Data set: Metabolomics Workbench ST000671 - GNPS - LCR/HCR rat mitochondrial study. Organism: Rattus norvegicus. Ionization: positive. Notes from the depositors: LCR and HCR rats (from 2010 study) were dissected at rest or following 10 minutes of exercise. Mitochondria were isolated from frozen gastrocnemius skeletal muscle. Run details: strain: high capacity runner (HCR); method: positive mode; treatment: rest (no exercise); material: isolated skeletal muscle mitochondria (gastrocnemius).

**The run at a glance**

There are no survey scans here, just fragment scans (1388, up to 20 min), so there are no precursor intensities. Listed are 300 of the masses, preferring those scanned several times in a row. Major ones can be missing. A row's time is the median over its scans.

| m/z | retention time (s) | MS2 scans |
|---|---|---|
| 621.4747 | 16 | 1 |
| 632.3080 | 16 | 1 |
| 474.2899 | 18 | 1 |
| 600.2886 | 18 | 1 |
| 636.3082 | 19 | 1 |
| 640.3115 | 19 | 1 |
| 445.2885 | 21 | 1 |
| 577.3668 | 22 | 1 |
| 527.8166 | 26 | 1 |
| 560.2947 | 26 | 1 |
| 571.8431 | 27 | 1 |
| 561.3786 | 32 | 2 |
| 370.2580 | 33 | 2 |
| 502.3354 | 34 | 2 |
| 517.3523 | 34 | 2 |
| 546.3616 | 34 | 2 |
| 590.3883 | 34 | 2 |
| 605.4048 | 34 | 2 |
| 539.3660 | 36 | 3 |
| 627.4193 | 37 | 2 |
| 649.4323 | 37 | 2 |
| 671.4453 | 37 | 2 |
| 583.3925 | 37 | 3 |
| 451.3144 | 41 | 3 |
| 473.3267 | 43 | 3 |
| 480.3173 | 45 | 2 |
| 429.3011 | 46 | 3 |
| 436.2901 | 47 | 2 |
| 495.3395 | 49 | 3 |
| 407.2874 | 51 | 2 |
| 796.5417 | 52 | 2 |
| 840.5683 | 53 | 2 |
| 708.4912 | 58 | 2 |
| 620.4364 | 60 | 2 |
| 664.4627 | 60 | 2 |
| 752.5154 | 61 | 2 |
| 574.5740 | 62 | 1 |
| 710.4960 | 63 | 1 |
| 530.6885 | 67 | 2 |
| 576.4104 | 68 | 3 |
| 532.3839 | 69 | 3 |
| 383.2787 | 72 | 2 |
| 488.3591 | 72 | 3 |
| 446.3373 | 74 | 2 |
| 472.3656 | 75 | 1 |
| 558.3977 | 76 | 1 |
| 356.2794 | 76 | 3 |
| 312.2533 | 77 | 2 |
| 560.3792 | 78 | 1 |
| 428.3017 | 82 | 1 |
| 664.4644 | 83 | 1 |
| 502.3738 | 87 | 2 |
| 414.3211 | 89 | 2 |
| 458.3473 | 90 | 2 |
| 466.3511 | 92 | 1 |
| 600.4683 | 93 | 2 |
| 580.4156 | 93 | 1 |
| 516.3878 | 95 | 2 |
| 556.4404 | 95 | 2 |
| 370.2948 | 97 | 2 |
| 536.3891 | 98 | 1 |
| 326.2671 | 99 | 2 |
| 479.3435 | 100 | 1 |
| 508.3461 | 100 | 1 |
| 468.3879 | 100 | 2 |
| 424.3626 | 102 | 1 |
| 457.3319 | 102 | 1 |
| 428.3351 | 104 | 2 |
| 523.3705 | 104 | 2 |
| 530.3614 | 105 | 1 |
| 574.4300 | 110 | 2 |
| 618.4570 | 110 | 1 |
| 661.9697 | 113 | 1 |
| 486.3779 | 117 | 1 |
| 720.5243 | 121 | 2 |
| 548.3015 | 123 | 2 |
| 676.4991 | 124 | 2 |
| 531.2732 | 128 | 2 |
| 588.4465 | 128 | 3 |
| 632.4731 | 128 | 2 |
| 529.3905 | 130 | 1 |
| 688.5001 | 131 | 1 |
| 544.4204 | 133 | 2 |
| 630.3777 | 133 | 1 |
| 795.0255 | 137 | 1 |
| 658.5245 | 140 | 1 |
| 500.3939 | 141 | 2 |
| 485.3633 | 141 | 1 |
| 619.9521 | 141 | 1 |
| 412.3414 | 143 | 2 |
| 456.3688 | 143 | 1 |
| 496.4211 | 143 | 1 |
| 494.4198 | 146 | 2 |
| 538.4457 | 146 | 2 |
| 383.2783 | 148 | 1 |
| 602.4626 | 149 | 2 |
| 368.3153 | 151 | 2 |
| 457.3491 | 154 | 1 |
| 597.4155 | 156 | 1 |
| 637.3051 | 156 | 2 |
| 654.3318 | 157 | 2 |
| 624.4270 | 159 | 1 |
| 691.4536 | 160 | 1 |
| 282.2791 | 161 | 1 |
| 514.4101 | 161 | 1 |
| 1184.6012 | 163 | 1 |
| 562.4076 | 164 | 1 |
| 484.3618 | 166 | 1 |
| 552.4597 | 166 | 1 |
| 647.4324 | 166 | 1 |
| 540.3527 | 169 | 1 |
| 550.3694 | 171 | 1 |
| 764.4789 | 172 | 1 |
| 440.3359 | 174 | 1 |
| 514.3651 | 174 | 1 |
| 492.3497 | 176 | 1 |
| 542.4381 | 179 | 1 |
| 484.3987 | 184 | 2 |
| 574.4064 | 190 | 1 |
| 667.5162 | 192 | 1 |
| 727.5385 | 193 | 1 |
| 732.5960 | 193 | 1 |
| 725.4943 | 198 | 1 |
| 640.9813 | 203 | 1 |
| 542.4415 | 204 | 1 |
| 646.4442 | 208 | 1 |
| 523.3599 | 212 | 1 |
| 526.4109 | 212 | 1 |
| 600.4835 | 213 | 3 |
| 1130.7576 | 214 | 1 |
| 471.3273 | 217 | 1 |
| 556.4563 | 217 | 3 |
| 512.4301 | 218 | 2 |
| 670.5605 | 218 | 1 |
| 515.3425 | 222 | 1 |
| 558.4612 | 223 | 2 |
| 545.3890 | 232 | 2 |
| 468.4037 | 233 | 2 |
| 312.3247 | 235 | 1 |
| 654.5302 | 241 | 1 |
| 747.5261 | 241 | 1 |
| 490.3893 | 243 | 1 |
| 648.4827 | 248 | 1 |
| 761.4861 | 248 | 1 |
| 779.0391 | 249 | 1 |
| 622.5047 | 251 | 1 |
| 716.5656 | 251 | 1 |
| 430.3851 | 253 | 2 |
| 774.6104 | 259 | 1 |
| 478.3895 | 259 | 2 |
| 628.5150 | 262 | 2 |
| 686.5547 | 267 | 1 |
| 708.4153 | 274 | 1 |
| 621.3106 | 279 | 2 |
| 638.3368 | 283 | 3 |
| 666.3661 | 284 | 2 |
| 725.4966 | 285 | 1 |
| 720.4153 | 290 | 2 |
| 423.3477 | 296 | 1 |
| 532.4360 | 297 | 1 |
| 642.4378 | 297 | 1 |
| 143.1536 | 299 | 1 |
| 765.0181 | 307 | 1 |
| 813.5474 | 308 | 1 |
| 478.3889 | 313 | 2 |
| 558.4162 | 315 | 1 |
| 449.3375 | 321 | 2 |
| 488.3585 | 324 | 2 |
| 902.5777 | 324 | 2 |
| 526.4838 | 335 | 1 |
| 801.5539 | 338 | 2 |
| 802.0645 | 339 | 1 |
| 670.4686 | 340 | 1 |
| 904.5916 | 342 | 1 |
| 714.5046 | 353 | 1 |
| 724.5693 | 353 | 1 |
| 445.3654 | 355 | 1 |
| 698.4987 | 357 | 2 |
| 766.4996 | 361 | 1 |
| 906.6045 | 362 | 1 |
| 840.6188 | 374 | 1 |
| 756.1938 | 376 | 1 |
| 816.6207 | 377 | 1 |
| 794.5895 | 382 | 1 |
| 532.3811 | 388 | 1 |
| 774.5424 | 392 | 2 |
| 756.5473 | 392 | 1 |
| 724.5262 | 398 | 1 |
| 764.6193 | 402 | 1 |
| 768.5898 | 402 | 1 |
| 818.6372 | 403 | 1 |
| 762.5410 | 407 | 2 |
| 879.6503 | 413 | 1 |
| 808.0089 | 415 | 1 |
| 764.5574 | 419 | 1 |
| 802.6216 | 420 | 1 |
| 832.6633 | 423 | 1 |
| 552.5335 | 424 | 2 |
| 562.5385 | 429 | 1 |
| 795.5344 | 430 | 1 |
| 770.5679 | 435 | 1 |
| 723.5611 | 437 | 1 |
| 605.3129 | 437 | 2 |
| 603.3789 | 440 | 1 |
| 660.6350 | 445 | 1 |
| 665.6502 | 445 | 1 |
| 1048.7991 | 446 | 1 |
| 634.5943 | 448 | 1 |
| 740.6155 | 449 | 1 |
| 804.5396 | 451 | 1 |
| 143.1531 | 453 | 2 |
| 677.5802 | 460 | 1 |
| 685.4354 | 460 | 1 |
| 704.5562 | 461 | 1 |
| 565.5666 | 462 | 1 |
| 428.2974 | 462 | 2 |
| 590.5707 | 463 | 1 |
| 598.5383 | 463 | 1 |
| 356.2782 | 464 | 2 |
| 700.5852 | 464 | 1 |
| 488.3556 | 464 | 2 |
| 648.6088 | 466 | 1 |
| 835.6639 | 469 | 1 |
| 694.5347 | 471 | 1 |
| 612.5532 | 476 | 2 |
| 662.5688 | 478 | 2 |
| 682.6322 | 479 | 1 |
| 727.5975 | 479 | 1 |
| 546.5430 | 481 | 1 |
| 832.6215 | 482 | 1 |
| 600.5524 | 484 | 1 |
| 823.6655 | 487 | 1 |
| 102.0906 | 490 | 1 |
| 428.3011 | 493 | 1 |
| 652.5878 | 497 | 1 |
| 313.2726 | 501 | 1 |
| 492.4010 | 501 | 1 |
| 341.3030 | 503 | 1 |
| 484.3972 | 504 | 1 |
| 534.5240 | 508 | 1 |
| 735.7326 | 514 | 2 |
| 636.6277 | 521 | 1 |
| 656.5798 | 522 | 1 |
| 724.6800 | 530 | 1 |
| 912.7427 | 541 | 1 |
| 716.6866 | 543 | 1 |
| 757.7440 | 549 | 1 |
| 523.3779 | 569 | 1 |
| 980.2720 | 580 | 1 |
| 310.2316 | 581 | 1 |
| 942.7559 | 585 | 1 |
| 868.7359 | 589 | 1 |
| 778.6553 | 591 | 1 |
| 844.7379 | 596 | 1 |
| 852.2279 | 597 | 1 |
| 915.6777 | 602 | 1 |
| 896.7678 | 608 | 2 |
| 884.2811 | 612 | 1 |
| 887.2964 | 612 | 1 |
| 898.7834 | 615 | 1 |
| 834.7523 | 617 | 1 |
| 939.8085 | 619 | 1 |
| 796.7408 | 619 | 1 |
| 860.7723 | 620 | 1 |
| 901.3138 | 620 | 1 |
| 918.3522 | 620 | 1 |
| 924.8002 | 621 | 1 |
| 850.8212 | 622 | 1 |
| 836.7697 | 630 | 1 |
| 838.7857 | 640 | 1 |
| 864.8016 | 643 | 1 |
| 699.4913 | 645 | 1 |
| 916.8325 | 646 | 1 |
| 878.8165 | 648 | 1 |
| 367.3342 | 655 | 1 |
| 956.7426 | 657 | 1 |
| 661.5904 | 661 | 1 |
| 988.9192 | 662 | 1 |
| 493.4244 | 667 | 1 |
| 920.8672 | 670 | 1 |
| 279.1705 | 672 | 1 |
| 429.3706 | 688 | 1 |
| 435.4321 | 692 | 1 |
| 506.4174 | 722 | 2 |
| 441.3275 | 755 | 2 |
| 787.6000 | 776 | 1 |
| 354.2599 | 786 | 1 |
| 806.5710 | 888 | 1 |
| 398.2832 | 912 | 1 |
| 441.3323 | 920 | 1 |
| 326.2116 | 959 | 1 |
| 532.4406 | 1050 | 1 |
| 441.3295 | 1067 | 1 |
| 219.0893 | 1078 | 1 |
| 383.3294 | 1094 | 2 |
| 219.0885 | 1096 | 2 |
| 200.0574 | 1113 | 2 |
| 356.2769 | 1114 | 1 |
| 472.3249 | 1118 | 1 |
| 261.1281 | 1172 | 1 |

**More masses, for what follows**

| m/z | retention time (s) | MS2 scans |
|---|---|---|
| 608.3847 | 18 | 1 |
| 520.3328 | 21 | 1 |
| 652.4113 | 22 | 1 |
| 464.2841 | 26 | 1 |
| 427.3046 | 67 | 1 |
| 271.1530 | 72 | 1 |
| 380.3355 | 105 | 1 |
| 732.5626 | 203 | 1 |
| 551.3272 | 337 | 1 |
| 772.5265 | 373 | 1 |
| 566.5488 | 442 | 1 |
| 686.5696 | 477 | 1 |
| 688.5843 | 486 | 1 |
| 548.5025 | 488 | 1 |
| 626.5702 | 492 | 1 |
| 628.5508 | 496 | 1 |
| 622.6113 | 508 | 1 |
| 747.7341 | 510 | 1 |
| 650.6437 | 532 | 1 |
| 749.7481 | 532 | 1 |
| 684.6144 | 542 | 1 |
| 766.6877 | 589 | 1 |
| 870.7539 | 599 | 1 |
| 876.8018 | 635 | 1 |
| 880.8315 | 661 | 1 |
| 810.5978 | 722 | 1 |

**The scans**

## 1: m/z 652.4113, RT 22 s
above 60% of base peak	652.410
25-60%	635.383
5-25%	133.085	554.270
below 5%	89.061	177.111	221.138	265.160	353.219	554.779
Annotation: Tentatively HO-PEG14-OH, OCCOCCOCCOCCOCCOCCOCCOCCOCCOCCOCCOCCOCCOCCO (C28H58O15, [M+NH4]+).
Chance of each structure for C28H58O15 [M+NH4]+:
- HO-PEG14-OH, OCCOCCOCCOCCOCCOCCOCCOCCOCCOCCOCCOCCOCCOCCO 0.62
- something else 0.38
Peak formulas, by exact mass:
- 652.410 C28H62NO15+ (precursor)
- 635.383 C28H59O15+ (NH3 lost)
- 221.138 C10H21O5+
- 177.111 C8H17O4+
- 133.085 C6H13O3+

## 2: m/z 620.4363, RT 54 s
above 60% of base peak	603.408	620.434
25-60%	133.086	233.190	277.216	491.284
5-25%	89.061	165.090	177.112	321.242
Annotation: Tentatively Igepal CA, CC(C)(C)CC(C)(C)c1ccc(OCCOCCOCCOCCOCCOCCOCCOCCOCCO)cc1 (C32H58O10, [M+NH4]+). Class: Benzene and substituted derivatives.
Chance of each structure for C32H58O10 [M+NH4]+:
- Igepal CA, CC(C)(C)CC(C)(C)c1ccc(OCCOCCOCCOCCOCCOCCOCCOCCOCCO)cc1 0.56
- CCCCCCCCc1ccc(OCCOCCOCCOCCOCCOCCOCCOCCOCCO)cc1 0.13
- something else 0.31
Peak formulas, by exact mass:
- 620.434 C32H62NO10+ (precursor)
- 603.408 C32H59O10+ (NH3 lost)
- 491.284 C24H43O10+ (C8H19N lost)
- 321.242 C20H33O3+
- 277.216 C18H29O2+
- 233.190 C16H25O+
- 177.112 C8H17O4+
- 165.090 C10H13O2+
- 133.086 C6H13O3+
- 89.061 C4H9O2+

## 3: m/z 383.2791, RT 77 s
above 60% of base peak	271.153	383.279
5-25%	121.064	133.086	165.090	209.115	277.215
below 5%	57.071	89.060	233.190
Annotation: [M+H]+ of C22H38O5, probably Triton X-45(n=4), CC(C)(C)CC(C)(C)c1ccc(OCCOCCOCCOCCO)cc1. Class: Benzene and substituted derivatives.
Chance of each structure for C22H38O5 [M+H]+:
- Triton X-45(n=4), CC(C)(C)CC(C)(C)c1ccc(OCCOCCOCCOCCO)cc1 0.73
- something else 0.27
Peak formulas, by exact mass:
- 383.279 C22H39O5+ (precursor)
- 277.215 C18H29O2+ (*CCOCCOc1ccc(C(C)(C)CC(C)(C)C)cc1)
- 271.153 C14H23O5+ (*c1ccc(OCCOCCOCCOCCO)cc1)
- 233.190 C16H25O+ (*CCOc1ccc(C(C)(C)CC(C)(C)C)cc1)
- 209.115 C12H17O3+ (C10H22O2 lost)
- 165.090 C10H13O2+
- 121.064 C8H9O+

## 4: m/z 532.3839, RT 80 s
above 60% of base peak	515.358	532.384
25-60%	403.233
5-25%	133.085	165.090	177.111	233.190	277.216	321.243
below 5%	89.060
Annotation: [M+NH4]+ of C28H50O8, probably CC(C)(C)CC(C)(C)c1ccc(OCCOCCOCCOCCOCCOCCOCCO)cc1. Class: Benzene and substituted derivatives.
Chance of each structure for C28H50O8 [M+NH4]+:
- CC(C)(C)CC(C)(C)c1ccc(OCCOCCOCCOCCOCCOCCOCCO)cc1 0.75
- CCCCCC(C)(C)c1ccc(OCCOCCOCCOCCOCCOCCOCCO)cc1 0.04
- something else 0.21
Peak formulas, by exact mass:
- 532.384 C28H54NO8+ (precursor)
- 515.358 C28H51O8+ (NH3 lost)
- 403.233 C20H35O8+ (*c1ccc(OCCOCCOCCOCCOCCOCCOCCO)cc1)
- 277.216 C18H29O2+ (*CCOCCOc1ccc(C(C)(C)CC(C)(C)C)cc1)
- 233.190 C16H25O+ (*CCOc1ccc(C(C)(C)CC(C)(C)C)cc1)
- 165.090 C10H13O2+

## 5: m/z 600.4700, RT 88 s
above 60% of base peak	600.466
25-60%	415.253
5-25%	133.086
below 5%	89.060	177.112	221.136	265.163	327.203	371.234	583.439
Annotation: Likely Polidocanol, CCCCCCCCCCCCOCCOCCOCCOCCOCCOCCOCCOCCOCCO or a close isomer (C30H62O10, [M+NH4]+).
Peak formulas, by exact mass:
- 600.466 C30H66NO10+ (precursor)
- 583.439 C30H63O10+ (NH3 lost)
- 415.253 C18H39O10+ (C12H27N lost)
- 177.112 C8H17O4+
- 133.086 C6H13O3+
- 89.060 C4H9O2+

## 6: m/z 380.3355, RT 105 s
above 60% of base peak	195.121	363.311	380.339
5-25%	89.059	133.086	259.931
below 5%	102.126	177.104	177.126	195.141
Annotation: Likely 3,6,9,12-Tetraoxatetracosan-1-ol, CCCCCCCCCCCCOCCOCCOCCOCCO or a close isomer (C20H42O5, [M+NH4]+). Class: Organooxygen compounds.
Peak formulas, by exact mass:
- 380.339 C20H46NO5+ (precursor)
- 363.311 C20H43O5+ (NH3 lost)
- 195.121 C8H19O5+ (C12H27N lost)

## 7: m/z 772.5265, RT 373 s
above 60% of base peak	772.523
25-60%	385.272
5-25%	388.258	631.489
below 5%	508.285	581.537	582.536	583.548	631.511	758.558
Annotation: Tentatively the lipid PE O-40:9 (C45H74NO7P, [M+H]+).
Peak formulas, by exact mass:
- 772.523 C45H75NO7P+ (precursor)
- 631.511 C43H67O3+ (C2H8NO4P lost)
- 583.548 C40H71O2+ (C5H4NO5P lost)
- 508.285 C27H43NO6P+
- 388.258 C20H39NO4P+

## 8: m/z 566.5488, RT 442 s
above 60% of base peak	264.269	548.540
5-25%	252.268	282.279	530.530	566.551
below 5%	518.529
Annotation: Lipid: Cer 18:1;O2/18:0 (C36H71NO3, [M+H]+). Double-bond positions are not determined.
Peak formulas, by exact mass:
- 566.551 C36H72NO3+ (precursor)
- 548.540 C36H70NO2+ (H2O lost)
- 530.530 C36H68NO+ (2 H2O lost)
- 282.279 C18H36NO+
- 264.269 C18H34N+
- 252.268 C17H34N+

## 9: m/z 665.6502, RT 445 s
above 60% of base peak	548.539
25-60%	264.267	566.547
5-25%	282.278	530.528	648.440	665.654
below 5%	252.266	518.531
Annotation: Likely the lipid Cer 42:2;O2 (C42H81NO3, [M+NH4]+).
Peak formulas, by exact mass:
- 665.654 C42H85N2O3+ (precursor)
- 566.547 C36H72NO3+ (C6H13N lost)
- 548.539 C36H70NO2+ (C6H15NO lost)
- 282.278 C18H36NO+
- 264.267 C18H34N+

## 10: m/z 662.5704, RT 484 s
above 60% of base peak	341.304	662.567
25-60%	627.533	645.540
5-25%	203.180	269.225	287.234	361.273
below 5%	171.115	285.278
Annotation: Lipid: DG 18:0_20:4 (C41H72O5, [M+NH4]+). Chain lengths come from the fragments; sn-positions and double-bond positions are open.
Peak formulas, by exact mass:
- 662.567 C41H76NO5+ (precursor)
- 645.540 C41H73O5+ (NH3 lost)
- 627.533 C41H71O4+ (H2O + NH3 lost)
- 361.273 C23H37O3+
- 341.304 C21H41O3+
- 269.225 C20H29+
- 203.180 C15H23+

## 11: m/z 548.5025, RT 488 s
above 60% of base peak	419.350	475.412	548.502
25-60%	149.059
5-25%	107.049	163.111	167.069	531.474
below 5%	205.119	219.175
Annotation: Tentatively Irganox 1076, CCCCCCCCCCCCCCCCCCOC(=O)CCc1cc(C(C)(C)C)c(O)c(C(C)(C)C)c1 or a related isomer (C35H62O3, [M+NH4]+). Class: Fatty Acyls.
Peak formulas, by exact mass:
- 548.502 C35H66NO3+ (precursor)
- 531.474 C35H63O3+ (NH3 lost)
- 475.412 C31H55O3+ (C4H11N lost)
- 419.350 C27H47O3+ (C8H19N lost)
- 219.175 C15H23O+
- 167.069 C9H11O3+
- 163.111 C11H15O+
- 149.059 C9H9O2+
- 107.049 C7H7O+

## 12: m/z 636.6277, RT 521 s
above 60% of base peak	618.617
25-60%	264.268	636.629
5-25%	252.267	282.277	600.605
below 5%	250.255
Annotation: Fragments are those of a ceramide. Mass fits Cer 18:1;O2/23:0, C41H81NO3, as [M+H]+.
Peak formulas, by exact mass:
- 636.629 C41H82NO3+ (precursor)
- 618.617 C41H80NO2+ (H2O lost)
- 600.605 C41H78NO+ (2 H2O lost)
- 282.277 C18H36NO+
- 264.268 C18H34N+
- 252.267 C17H34N+

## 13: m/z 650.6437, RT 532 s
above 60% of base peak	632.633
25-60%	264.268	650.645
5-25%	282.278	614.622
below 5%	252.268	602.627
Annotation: Cer 18:1;O2/24:0, C42H83NO3, [M+H]+; ceramide by its class-specific fragments. Double-bond positions are not determined.
Peak formulas, by exact mass:
- 650.645 C42H84NO3+ (precursor)
- 632.633 C42H82NO2+ (H2O lost)
- 614.622 C42H80NO+ (2 H2O lost)
- 282.278 C18H36NO+
- 264.268 C18H34N+
- 252.268 C17H34N+

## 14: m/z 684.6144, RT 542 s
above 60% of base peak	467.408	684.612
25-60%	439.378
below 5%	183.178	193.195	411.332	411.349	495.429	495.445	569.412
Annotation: triacylglycerol; TG 38:0; C41H78O6; [M+NH4]+. Sum composition; the individual chains are not resolved.
Peak formulas, by exact mass:
- 684.612 C41H82NO6+ (precursor)
- 467.408 C29H55O4+
- 439.378 C27H51O4+

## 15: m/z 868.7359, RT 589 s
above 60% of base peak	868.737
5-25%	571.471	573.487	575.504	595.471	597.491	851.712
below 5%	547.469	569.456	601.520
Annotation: triacylglycerol; TG 52:6; C55H94O6; [M+NH4]+.
Peak formulas, by exact mass:
- 868.737 C55H98NO6+ (precursor)
- 851.712 C55H95O6+ (NH3 lost)
- 601.520 C39H69O4+
- 597.491 C39H65O4+
- 595.471 C39H63O4+
- 575.504 C37H67O4+
- 573.487 C37H65O4+
- 571.471 C37H63O4+
- 569.456 C37H61O4+
- 547.469 C35H63O4+

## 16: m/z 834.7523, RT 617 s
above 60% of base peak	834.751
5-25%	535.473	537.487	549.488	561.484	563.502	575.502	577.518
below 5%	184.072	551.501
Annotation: triacylglycerol; TG 49:2; C52H96O6; [M+NH4]+. Sum composition; the individual chains are not resolved.
Peak formulas, by exact mass:
- 834.751 C52H100NO6+ (precursor)
- 577.518 C37H69O4+
- 575.502 C37H67O4+
- 563.502 C36H67O4+
- 561.484 C36H65O4+
- 551.501 C35H67O4+
- 549.488 C35H65O4+
- 537.487 C34H65O4+
- 535.473 C34H63O4+

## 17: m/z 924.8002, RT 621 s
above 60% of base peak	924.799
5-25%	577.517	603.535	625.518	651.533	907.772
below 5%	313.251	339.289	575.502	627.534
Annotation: Lipid: TG 56:6 (C59H102O6, [M+NH4]+). Sum composition; the individual chains are not resolved.
Peak formulas, by exact mass:
- 924.799 C59H106NO6+ (precursor)
- 907.772 C59H103O6+ (NH3 lost)
- 651.533 C43H71O4+
- 627.534 C41H71O4+
- 625.518 C41H69O4+
- 603.535 C39H71O4+
- 577.517 C37H69O4+
- 575.502 C37H67O4+
- 339.289 C21H39O3+
- 313.251 C22H33O+

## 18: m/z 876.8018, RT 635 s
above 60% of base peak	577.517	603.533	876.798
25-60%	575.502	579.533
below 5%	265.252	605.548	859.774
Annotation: Lipid: TG 52:2 (C55H102O6, [M+NH4]+). Sum composition; the individual chains are not resolved.
Peak formulas, by exact mass:
- 876.798 C55H106NO6+ (precursor)
- 859.774 C55H103O6+ (NH3 lost)
- 605.548 C39H73O4+
- 603.533 C39H71O4+
- 579.533 C37H71O4+
- 577.517 C37H69O4+
- 575.502 C37H67O4+

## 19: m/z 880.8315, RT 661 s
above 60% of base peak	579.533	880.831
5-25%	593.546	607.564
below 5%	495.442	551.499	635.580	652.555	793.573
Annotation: Level 3: TG 52:0 | C55H106O6 | [M+NH4]+. Only the total of carbons and double bonds is known.
Peak formulas, by exact mass:
- 880.831 C55H110NO6+ (precursor)
- 607.564 C39H75O4+
- 593.546 C38H73O4+
- 579.533 C37H71O4+
- 551.499 C35H67O4+
- 495.442 C31H59O4+

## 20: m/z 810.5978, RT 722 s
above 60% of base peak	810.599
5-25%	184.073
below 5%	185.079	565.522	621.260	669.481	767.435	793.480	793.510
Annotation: PC 38:4, C46H84NO8P, [M+H]+; phosphatidylcholine by its class-specific fragments.
Peak formulas, by exact mass:
- 810.599 C46H85NO8P+ (precursor)
- 669.481 C38H70O7P+ (C8H15NO lost)
- 184.073 C5H15NO4P+

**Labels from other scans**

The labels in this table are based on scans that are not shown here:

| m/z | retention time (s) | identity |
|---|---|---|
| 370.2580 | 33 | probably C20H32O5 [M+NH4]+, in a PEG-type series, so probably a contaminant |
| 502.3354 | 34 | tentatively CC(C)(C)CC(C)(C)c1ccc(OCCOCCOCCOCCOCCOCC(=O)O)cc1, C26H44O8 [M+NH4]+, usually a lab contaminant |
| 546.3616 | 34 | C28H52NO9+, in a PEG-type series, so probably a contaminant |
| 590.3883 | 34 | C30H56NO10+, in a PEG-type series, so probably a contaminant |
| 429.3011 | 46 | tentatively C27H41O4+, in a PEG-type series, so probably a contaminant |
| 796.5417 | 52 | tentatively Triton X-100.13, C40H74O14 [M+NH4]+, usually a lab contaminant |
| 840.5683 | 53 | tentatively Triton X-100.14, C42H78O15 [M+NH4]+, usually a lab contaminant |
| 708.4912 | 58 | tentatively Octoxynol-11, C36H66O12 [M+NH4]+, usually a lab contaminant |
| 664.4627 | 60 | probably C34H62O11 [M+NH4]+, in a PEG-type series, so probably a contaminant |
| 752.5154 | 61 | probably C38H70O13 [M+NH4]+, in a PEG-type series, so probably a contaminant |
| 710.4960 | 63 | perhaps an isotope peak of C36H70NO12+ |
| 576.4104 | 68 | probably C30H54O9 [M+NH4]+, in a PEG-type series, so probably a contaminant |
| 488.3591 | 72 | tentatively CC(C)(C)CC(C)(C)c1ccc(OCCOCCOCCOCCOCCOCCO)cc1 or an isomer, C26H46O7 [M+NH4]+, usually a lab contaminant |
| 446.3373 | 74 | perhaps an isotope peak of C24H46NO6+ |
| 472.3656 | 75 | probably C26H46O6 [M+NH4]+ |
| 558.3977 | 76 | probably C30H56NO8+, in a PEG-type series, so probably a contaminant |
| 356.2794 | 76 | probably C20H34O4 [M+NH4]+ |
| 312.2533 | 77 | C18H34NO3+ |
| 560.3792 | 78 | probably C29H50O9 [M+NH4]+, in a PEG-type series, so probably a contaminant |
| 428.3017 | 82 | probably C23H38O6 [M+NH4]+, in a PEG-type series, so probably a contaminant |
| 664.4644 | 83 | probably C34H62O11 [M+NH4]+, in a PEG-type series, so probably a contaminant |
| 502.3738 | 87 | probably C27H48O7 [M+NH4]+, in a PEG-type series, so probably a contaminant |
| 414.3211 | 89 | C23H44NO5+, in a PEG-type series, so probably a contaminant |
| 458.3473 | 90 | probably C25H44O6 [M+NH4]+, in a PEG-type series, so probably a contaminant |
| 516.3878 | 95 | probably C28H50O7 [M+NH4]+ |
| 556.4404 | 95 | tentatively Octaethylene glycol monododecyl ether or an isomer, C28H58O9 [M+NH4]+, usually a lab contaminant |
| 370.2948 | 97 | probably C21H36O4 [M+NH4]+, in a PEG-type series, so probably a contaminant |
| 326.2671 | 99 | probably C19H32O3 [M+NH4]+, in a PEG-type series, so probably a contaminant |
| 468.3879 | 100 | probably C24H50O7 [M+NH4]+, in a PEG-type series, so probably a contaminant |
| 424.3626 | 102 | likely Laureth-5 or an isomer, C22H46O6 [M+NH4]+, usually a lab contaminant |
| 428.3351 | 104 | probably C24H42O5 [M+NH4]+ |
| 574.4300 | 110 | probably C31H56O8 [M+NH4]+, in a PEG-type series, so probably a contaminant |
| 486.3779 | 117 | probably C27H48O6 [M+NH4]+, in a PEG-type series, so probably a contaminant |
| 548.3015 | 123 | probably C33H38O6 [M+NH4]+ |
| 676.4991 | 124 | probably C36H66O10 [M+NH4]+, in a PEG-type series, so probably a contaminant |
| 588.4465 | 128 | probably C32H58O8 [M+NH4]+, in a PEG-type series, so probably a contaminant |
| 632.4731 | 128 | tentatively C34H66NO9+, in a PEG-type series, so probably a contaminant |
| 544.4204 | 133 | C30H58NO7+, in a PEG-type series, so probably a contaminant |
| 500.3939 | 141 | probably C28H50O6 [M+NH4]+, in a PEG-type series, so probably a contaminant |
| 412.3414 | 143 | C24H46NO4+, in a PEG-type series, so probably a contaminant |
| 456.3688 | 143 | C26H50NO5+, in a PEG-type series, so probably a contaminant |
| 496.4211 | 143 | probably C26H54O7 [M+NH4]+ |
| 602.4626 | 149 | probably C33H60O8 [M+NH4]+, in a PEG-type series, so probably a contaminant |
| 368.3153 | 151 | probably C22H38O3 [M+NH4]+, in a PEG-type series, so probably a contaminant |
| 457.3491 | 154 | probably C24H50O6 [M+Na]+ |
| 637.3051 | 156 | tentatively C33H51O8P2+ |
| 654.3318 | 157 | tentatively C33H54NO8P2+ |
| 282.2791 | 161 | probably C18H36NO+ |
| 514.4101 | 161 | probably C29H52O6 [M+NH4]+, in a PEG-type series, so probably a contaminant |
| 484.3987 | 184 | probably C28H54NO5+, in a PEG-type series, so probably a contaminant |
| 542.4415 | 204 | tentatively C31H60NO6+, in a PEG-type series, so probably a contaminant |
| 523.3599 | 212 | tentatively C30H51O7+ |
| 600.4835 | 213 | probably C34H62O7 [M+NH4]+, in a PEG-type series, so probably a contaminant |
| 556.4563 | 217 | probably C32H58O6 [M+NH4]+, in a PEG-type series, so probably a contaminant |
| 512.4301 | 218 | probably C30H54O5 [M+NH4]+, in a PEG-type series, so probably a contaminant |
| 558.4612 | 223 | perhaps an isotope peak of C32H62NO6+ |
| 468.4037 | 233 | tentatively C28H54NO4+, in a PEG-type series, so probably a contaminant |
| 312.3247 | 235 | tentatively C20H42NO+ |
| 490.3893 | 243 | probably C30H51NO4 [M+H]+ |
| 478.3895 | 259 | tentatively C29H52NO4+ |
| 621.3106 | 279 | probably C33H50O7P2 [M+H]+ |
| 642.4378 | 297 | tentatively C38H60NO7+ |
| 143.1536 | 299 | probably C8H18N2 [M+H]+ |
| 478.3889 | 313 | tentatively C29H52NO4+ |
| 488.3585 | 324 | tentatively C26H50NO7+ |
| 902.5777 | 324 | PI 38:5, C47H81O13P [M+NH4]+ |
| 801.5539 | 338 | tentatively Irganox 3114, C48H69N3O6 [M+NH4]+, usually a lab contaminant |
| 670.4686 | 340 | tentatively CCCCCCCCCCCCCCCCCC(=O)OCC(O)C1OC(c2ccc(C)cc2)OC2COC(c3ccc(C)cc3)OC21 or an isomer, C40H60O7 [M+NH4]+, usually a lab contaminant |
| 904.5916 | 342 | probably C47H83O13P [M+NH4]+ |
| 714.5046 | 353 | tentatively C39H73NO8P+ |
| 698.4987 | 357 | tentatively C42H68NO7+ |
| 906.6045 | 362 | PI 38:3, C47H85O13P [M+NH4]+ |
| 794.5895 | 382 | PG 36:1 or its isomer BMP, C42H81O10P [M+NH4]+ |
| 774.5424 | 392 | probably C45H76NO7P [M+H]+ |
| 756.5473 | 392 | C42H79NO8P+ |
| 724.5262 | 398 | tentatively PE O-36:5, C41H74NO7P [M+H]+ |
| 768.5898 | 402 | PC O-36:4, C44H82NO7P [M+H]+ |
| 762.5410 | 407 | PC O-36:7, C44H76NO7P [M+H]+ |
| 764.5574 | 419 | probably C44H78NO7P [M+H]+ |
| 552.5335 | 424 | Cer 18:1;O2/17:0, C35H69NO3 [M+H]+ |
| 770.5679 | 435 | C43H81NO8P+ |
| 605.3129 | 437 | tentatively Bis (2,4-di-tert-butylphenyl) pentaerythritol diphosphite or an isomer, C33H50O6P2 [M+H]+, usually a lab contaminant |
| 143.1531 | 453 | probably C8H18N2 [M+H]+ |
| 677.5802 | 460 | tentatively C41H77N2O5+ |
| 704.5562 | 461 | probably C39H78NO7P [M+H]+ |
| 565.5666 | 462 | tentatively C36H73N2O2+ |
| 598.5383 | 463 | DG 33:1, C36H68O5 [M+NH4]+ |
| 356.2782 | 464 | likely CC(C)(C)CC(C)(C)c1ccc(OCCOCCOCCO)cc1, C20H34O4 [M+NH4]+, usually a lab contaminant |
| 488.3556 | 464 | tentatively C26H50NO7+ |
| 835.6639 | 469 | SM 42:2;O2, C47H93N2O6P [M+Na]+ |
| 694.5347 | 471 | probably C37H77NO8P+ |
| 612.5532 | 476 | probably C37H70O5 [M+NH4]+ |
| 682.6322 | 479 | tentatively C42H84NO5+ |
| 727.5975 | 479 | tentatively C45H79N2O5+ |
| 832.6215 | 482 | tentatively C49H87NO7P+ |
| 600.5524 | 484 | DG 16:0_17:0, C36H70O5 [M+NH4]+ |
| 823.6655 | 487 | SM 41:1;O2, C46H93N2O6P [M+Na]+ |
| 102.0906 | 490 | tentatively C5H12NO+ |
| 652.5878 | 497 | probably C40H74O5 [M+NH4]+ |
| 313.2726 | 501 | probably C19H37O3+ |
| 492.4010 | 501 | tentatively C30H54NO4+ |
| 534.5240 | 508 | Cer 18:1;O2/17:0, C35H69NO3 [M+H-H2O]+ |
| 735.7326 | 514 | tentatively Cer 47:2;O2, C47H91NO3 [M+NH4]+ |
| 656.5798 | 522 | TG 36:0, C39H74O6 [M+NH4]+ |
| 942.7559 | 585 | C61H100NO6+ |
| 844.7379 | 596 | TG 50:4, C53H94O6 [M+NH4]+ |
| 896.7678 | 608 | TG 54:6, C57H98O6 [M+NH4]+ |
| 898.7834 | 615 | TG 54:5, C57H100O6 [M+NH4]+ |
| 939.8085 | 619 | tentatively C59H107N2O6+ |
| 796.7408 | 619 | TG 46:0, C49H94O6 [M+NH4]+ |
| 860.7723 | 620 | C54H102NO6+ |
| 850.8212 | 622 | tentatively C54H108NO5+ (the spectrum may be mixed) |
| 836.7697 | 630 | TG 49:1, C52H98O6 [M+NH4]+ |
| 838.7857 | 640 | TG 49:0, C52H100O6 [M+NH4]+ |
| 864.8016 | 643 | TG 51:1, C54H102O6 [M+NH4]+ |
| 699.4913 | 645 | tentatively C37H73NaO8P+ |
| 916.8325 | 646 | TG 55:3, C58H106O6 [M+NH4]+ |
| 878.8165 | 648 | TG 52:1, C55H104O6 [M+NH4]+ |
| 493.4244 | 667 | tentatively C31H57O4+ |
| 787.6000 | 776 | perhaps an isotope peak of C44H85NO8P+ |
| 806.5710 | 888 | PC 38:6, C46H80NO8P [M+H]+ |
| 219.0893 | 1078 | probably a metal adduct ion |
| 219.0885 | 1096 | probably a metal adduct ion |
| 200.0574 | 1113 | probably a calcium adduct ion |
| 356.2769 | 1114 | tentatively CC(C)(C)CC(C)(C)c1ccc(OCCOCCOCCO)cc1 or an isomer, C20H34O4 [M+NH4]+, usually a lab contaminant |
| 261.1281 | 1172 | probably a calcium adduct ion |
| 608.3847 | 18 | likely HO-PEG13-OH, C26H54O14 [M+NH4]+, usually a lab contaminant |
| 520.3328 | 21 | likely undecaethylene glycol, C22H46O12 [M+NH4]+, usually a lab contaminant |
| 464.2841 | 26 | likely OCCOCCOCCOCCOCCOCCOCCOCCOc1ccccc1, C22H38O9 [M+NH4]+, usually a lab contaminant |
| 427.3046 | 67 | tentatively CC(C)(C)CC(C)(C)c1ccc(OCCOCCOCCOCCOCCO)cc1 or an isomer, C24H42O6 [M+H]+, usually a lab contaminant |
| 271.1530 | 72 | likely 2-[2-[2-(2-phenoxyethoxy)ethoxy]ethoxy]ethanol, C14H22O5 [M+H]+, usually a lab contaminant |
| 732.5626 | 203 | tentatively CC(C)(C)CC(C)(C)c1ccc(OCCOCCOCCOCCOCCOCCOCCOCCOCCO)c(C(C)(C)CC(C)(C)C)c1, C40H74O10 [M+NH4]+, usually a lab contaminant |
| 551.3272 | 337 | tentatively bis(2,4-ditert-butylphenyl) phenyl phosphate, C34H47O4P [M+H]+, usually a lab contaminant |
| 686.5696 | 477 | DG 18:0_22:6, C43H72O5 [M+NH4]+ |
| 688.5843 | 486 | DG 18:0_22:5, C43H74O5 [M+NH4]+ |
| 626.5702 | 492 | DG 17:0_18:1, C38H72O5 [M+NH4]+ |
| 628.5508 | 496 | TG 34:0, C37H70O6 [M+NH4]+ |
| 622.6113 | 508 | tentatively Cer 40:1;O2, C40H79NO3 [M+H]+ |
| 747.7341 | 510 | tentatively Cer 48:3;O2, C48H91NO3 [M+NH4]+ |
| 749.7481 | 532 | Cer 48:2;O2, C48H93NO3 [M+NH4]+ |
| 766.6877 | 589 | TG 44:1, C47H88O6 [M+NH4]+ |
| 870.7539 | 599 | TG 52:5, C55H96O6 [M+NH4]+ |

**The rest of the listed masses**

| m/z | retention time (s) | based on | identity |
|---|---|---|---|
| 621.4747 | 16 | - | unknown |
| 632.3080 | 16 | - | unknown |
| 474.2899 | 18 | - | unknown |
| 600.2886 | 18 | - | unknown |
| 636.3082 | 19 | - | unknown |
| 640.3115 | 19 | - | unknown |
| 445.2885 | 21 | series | probably an ethoxylated polymer, one of a series 44.026 Da apart in neutral mass |
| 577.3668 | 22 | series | probably an ethoxylated polymer, one of a series 44.026 Da apart in neutral mass |
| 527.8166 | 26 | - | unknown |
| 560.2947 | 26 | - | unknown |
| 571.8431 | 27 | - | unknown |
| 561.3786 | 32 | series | probably an ethoxylated polymer, one of a series 44.026 Da apart in neutral mass |
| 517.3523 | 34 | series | probably an ethoxylated polymer, one of a series 44.026 Da apart in neutral mass |
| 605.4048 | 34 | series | probably an ethoxylated polymer, one of a series 44.026 Da apart in neutral mass |
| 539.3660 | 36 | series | probably an ethoxylated polymer, one of a series 44.026 Da apart in neutral mass |
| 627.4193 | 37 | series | probably an ethoxylated polymer, one of a series 44.026 Da apart in neutral mass |
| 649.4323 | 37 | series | probably an ethoxylated polymer, one of a series 44.026 Da apart in neutral mass |
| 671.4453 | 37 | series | probably an ethoxylated polymer, one of a series 44.026 Da apart in neutral mass |
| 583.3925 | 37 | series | probably an ethoxylated polymer, one of a series 44.026 Da apart in neutral mass |
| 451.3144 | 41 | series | probably an ethoxylated polymer, one of a series 44.026 Da apart in neutral mass |
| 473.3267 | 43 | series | probably an ethoxylated polymer, one of a series 44.026 Da apart in neutral mass |
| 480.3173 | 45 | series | probably an ethoxylated polymer, one of a series 44.026 Da apart in neutral mass |
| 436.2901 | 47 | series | probably an ethoxylated polymer, one of a series 44.026 Da apart in neutral mass |
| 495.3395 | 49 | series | probably an ethoxylated polymer, one of a series 44.026 Da apart in neutral mass |
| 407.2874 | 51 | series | probably an ethoxylated polymer, one of a series 44.026 Da apart in neutral mass |
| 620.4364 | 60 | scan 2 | tentatively Igepal CA, C32H58O10 [M+NH4]+, usually a lab contaminant |
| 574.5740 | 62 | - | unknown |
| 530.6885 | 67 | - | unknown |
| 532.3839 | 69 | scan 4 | likely CC(C)(C)CC(C)(C)c1ccc(OCCOCCOCCOCCOCCOCCOCCO)cc1, C28H50O8 [M+NH4]+, usually a lab contaminant |
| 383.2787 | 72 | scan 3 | likely Triton X-45(n=4), C22H38O5 [M+H]+, usually a lab contaminant |
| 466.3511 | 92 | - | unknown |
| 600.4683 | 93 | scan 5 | likely Polidocanol or an isomer, C30H62O10 [M+NH4]+, usually a lab contaminant |
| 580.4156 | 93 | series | probably an ethoxylated polymer, one of a series 44.026 Da apart in neutral mass |
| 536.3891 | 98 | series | probably an ethoxylated polymer, one of a series 44.026 Da apart in neutral mass |
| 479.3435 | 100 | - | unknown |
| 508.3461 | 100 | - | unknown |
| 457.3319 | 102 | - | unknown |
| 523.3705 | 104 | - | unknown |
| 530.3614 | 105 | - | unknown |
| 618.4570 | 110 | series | probably an ethoxylated polymer, one of a series 44.026 Da apart in neutral mass |
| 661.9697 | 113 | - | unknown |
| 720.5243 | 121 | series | probably an ethoxylated polymer, one of a series 44.026 Da apart in neutral mass |
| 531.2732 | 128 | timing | probably [M+H]+ of the molecule that gives 548.3015 (C33H38O6) |
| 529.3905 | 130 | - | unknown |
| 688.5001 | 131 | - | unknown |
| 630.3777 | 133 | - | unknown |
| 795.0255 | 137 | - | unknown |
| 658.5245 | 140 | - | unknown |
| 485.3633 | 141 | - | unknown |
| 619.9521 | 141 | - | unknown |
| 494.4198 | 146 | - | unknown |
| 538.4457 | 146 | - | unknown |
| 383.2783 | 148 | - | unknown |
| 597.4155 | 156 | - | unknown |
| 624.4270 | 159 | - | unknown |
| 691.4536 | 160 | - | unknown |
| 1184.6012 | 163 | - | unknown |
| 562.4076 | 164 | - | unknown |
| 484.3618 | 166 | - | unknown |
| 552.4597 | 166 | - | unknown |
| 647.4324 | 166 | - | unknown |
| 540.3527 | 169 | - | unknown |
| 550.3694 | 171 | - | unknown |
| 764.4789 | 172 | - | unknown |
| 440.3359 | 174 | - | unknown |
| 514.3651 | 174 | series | probably an ethoxylated polymer, one of a series 44.026 Da apart in neutral mass |
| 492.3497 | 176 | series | probably an ethoxylated polymer, one of a series 44.026 Da apart in neutral mass |
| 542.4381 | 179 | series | probably an ethoxylated polymer, one of a series 44.026 Da apart in neutral mass |
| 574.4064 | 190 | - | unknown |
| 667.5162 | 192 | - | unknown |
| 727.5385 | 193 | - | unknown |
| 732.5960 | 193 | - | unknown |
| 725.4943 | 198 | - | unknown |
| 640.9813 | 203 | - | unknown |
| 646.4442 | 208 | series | probably an ethoxylated polymer, one of a series 44.026 Da apart in neutral mass |
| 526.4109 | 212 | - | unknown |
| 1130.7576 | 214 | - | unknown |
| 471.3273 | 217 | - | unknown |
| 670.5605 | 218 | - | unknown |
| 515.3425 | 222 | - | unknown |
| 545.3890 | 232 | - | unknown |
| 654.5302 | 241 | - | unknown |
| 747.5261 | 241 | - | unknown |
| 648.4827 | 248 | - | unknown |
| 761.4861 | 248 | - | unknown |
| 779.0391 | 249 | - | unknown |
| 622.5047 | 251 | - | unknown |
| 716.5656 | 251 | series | probably an ethoxylated polymer, one of a series 44.026 Da apart in neutral mass |
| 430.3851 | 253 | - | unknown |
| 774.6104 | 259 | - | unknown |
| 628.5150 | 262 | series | probably an ethoxylated polymer, one of a series 44.026 Da apart in neutral mass |
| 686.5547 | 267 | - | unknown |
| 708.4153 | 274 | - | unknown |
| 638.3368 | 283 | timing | probably [M+NH4]+ of the molecule that gives 621.3106 (C33H50O7P2) |
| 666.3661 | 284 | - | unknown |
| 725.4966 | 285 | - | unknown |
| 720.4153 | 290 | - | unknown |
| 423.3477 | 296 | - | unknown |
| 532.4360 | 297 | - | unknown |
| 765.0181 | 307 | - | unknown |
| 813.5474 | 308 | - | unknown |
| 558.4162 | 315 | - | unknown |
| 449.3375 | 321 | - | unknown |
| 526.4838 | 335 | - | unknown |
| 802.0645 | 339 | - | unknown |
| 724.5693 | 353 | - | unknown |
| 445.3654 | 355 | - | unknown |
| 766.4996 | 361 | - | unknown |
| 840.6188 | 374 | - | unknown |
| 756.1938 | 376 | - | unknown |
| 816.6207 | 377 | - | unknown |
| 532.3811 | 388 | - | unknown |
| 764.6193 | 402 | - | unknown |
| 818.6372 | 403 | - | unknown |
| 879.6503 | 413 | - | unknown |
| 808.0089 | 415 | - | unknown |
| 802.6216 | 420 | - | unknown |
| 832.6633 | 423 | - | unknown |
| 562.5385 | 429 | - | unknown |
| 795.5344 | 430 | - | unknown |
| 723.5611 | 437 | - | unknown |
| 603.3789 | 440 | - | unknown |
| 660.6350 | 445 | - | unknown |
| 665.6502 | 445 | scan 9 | likely Cer 42:2;O2, C42H81NO3 [M+NH4]+ |
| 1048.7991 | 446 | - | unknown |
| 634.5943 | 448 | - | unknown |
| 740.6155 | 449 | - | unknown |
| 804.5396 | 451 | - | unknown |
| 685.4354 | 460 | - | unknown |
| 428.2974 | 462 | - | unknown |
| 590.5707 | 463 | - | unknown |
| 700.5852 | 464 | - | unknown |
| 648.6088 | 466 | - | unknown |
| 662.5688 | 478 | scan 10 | DG 18:0_20:4, C41H72O5 [M+NH4]+ |
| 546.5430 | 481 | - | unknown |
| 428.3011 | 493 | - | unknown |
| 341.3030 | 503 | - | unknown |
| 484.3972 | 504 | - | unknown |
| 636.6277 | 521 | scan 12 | Cer 18:1;O2/23:0, C41H81NO3 [M+H]+ |
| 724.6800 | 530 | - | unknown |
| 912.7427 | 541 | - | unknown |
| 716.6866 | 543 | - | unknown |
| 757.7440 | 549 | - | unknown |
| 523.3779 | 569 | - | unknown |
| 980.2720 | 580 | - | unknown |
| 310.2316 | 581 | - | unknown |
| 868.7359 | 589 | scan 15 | TG 52:6, C55H94O6 [M+NH4]+ |
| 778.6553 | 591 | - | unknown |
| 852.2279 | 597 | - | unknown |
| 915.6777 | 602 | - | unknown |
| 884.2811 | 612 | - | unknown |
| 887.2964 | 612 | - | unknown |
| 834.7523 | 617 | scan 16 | TG 49:2, C52H96O6 [M+NH4]+ |
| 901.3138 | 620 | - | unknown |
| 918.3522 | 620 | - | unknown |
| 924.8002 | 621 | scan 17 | TG 56:6, C59H102O6 [M+NH4]+ |
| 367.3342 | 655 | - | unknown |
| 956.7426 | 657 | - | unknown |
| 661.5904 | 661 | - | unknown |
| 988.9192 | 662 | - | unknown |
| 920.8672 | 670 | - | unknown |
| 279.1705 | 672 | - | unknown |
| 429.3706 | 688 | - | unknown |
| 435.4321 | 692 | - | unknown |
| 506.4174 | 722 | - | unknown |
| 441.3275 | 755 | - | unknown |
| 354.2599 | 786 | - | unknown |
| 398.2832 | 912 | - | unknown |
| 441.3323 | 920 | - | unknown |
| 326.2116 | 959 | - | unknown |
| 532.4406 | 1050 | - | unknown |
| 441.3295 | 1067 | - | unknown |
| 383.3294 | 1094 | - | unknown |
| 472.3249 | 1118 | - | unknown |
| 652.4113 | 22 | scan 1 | tentatively HO-PEG14-OH, C28H58O15 [M+NH4]+, usually a lab contaminant |
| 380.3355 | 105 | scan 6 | likely 3,6,9,12-Tetraoxatetracosan-1-ol or an isomer, C20H42O5 [M+NH4]+, usually a lab contaminant |
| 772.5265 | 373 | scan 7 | tentatively PE O-40:9, C45H74NO7P [M+H]+ |
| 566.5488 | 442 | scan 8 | Cer 18:1;O2/18:0, C36H71NO3 [M+H]+ |
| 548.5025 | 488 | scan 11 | tentatively Irganox 1076 or an isomer, C35H62O3 [M+NH4]+, usually a lab contaminant |
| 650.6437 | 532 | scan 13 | Cer 18:1;O2/24:0, C42H83NO3 [M+H]+ |
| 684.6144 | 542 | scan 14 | TG 38:0, C41H78O6 [M+NH4]+ |
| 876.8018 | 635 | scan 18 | TG 52:2, C55H102O6 [M+NH4]+ |
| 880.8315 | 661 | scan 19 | TG 52:0, C55H106O6 [M+NH4]+ |
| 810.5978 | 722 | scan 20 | PC 38:4, C46H84NO8P [M+H]+ |

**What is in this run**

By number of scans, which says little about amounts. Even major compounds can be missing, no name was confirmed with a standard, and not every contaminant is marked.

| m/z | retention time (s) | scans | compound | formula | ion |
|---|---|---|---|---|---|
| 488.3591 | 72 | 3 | tentatively CC(C)(C)CC(C)(C)c1ccc(OCCOCCOCCOCCOCCOCCO)cc1 or an isomer, usually a lab contaminant | C26H46O7 | [M+NH4]+ |
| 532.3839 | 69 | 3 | likely CC(C)(C)CC(C)(C)c1ccc(OCCOCCOCCOCCOCCOCCOCCO)cc1, usually a lab contaminant | C28H50O8 | [M+NH4]+ |
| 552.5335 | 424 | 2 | Cer 18:1;O2/17:0 | C35H69NO3 | [M+H]+ |
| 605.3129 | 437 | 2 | tentatively Bis (2,4-di-tert-butylphenyl) pentaerythritol diphosphite or an isomer, usually a lab contaminant | C33H50O6P2 | [M+H]+ |
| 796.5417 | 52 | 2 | tentatively Triton X-100.13, usually a lab contaminant | C40H74O14 | [M+NH4]+ |
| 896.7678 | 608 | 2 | TG 54:6 | C57H98O6 | [M+NH4]+ |
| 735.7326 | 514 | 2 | tentatively Cer 47:2;O2 | C47H91NO3 | [M+NH4]+ |
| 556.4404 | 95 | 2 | tentatively Octaethylene glycol monododecyl ether or an isomer, usually a lab contaminant | C28H58O9 | [M+NH4]+ |
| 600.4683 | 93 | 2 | likely Polidocanol or an isomer, usually a lab contaminant | C30H62O10 | [M+NH4]+ |
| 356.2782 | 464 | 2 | likely CC(C)(C)CC(C)(C)c1ccc(OCCOCCOCCO)cc1, usually a lab contaminant | C20H34O4 | [M+NH4]+ |
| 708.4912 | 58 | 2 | tentatively Octoxynol-11, usually a lab contaminant | C36H66O12 | [M+NH4]+ |
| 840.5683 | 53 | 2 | tentatively Triton X-100.14, usually a lab contaminant | C42H78O15 | [M+NH4]+ |
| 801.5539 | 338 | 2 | tentatively Irganox 3114, usually a lab contaminant | C48H69N3O6 | [M+NH4]+ |
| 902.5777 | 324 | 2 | PI 38:5 | C47H81O13P | [M+NH4]+ |
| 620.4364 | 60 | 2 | tentatively Igepal CA, usually a lab contaminant | C32H58O10 | [M+NH4]+ |
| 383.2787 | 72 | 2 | likely Triton X-45(n=4), usually a lab contaminant | C22H38O5 | [M+H]+ |
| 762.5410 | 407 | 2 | PC O-36:7 | C44H76NO7P | [M+H]+ |
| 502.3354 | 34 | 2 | tentatively CC(C)(C)CC(C)(C)c1ccc(OCCOCCOCCOCCOCCOCC(=O)O)cc1, usually a lab contaminant | C26H44O8 | [M+NH4]+ |
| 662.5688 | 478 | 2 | DG 18:0_20:4 | C41H72O5 | [M+NH4]+ |
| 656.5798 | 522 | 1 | TG 36:0 | C39H74O6 | [M+NH4]+ |
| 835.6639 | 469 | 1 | SM 42:2;O2 | C47H93N2O6P | [M+Na]+ |
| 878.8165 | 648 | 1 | TG 52:1 | C55H104O6 | [M+NH4]+ |
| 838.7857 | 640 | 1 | TG 49:0 | C52H100O6 | [M+NH4]+ |
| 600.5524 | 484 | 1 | DG 16:0_17:0 | C36H70O5 | [M+NH4]+ |
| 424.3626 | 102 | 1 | likely Laureth-5 or an isomer, usually a lab contaminant | C22H46O6 | [M+NH4]+ |
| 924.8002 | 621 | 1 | TG 56:6 | C59H102O6 | [M+NH4]+ |
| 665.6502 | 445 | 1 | likely Cer 42:2;O2 | C42H81NO3 | [M+NH4]+ |
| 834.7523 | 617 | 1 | TG 49:2 | C52H96O6 | [M+NH4]+ |
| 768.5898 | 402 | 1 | PC O-36:4 | C44H82NO7P | [M+H]+ |
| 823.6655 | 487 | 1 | SM 41:1;O2 | C46H93N2O6P | [M+Na]+ |
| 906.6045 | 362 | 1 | PI 38:3 | C47H85O13P | [M+NH4]+ |
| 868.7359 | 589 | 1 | TG 52:6 | C55H94O6 | [M+NH4]+ |
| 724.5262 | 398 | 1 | tentatively PE O-36:5 | C41H74NO7P | [M+H]+ |
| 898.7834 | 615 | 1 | TG 54:5 | C57H100O6 | [M+NH4]+ |
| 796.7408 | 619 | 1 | TG 46:0 | C49H94O6 | [M+NH4]+ |
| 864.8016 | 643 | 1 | TG 51:1 | C54H102O6 | [M+NH4]+ |
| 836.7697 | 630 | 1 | TG 49:1 | C52H98O6 | [M+NH4]+ |
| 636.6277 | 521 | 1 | Cer 18:1;O2/23:0 | C41H81NO3 | [M+H]+ |
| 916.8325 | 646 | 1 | TG 55:3 | C58H106O6 | [M+NH4]+ |
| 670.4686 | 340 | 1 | tentatively CCCCCCCCCCCCCCCCCC(=O)OCC(O)C1OC(c2ccc(C)cc2)OC2COC(c3ccc(C)cc3)OC21 or an isomer, usually a lab contaminant | C40H60O7 | [M+NH4]+ |
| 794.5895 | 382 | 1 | PG 36:1 or its isomer BMP | C42H81O10P | [M+NH4]+ |
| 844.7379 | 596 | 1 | TG 50:4 | C53H94O6 | [M+NH4]+ |
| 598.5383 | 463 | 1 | DG 33:1 | C36H68O5 | [M+NH4]+ |
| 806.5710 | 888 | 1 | PC 38:6 | C46H80NO8P | [M+H]+ |
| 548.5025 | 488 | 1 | tentatively Irganox 1076 or an isomer, usually a lab contaminant | C35H62O3 | [M+NH4]+ |
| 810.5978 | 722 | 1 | PC 38:4 | C46H84NO8P | [M+H]+ |
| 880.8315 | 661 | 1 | TG 52:0 | C55H106O6 | [M+NH4]+ |
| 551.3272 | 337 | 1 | tentatively bis(2,4-ditert-butylphenyl) phenyl phosphate, usually a lab contaminant | C34H47O4P | [M+H]+ |
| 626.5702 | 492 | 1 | DG 17:0_18:1 | C38H72O5 | [M+NH4]+ |
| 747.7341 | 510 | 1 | tentatively Cer 48:3;O2 | C48H91NO3 | [M+NH4]+ |
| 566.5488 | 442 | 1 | Cer 18:1;O2/18:0 | C36H71NO3 | [M+H]+ |
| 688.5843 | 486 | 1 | DG 18:0_22:5 | C43H74O5 | [M+NH4]+ |
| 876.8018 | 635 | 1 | TG 52:2 | C55H102O6 | [M+NH4]+ |
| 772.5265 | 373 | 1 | tentatively PE O-40:9 | C45H74NO7P | [M+H]+ |
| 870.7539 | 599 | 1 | TG 52:5 | C55H96O6 | [M+NH4]+ |
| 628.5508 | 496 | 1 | TG 34:0 | C37H70O6 | [M+NH4]+ |
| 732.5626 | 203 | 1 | tentatively CC(C)(C)CC(C)(C)c1ccc(OCCOCCOCCOCCOCCOCCOCCOCCOCCO)c(C(C)(C)CC(C)(C)C)c1, usually a lab contaminant | C40H74O10 | [M+NH4]+ |
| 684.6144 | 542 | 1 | TG 38:0 | C41H78O6 | [M+NH4]+ |
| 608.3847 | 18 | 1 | likely HO-PEG13-OH, usually a lab contaminant | C26H54O14 | [M+NH4]+ |
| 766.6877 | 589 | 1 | TG 44:1 | C47H88O6 | [M+NH4]+ |
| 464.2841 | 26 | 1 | likely OCCOCCOCCOCCOCCOCCOCCOCCOc1ccccc1, usually a lab contaminant | C22H38O9 | [M+NH4]+ |
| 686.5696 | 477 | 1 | DG 18:0_22:6 | C43H72O5 | [M+NH4]+ |
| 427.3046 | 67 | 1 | tentatively CC(C)(C)CC(C)(C)c1ccc(OCCOCCOCCOCCOCCO)cc1 or an isomer, usually a lab contaminant | C24H42O6 | [M+H]+ |
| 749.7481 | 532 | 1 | Cer 48:2;O2 | C48H93NO3 | [M+NH4]+ |
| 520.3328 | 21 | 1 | likely undecaethylene glycol, usually a lab contaminant | C22H46O12 | [M+NH4]+ |
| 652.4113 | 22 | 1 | tentatively HO-PEG14-OH, usually a lab contaminant | C28H58O15 | [M+NH4]+ |
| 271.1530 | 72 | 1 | likely 2-[2-[2-(2-phenoxyethoxy)ethoxy]ethoxy]ethanol, usually a lab contaminant | C14H22O5 | [M+H]+ |
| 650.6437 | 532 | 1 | Cer 18:1;O2/24:0 | C42H83NO3 | [M+H]+ |
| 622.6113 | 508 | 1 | tentatively Cer 40:1;O2 | C40H79NO3 | [M+H]+ |
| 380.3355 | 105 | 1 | likely 3,6,9,12-Tetraoxatetracosan-1-ol or an isomer, usually a lab contaminant | C20H42O5 | [M+NH4]+ |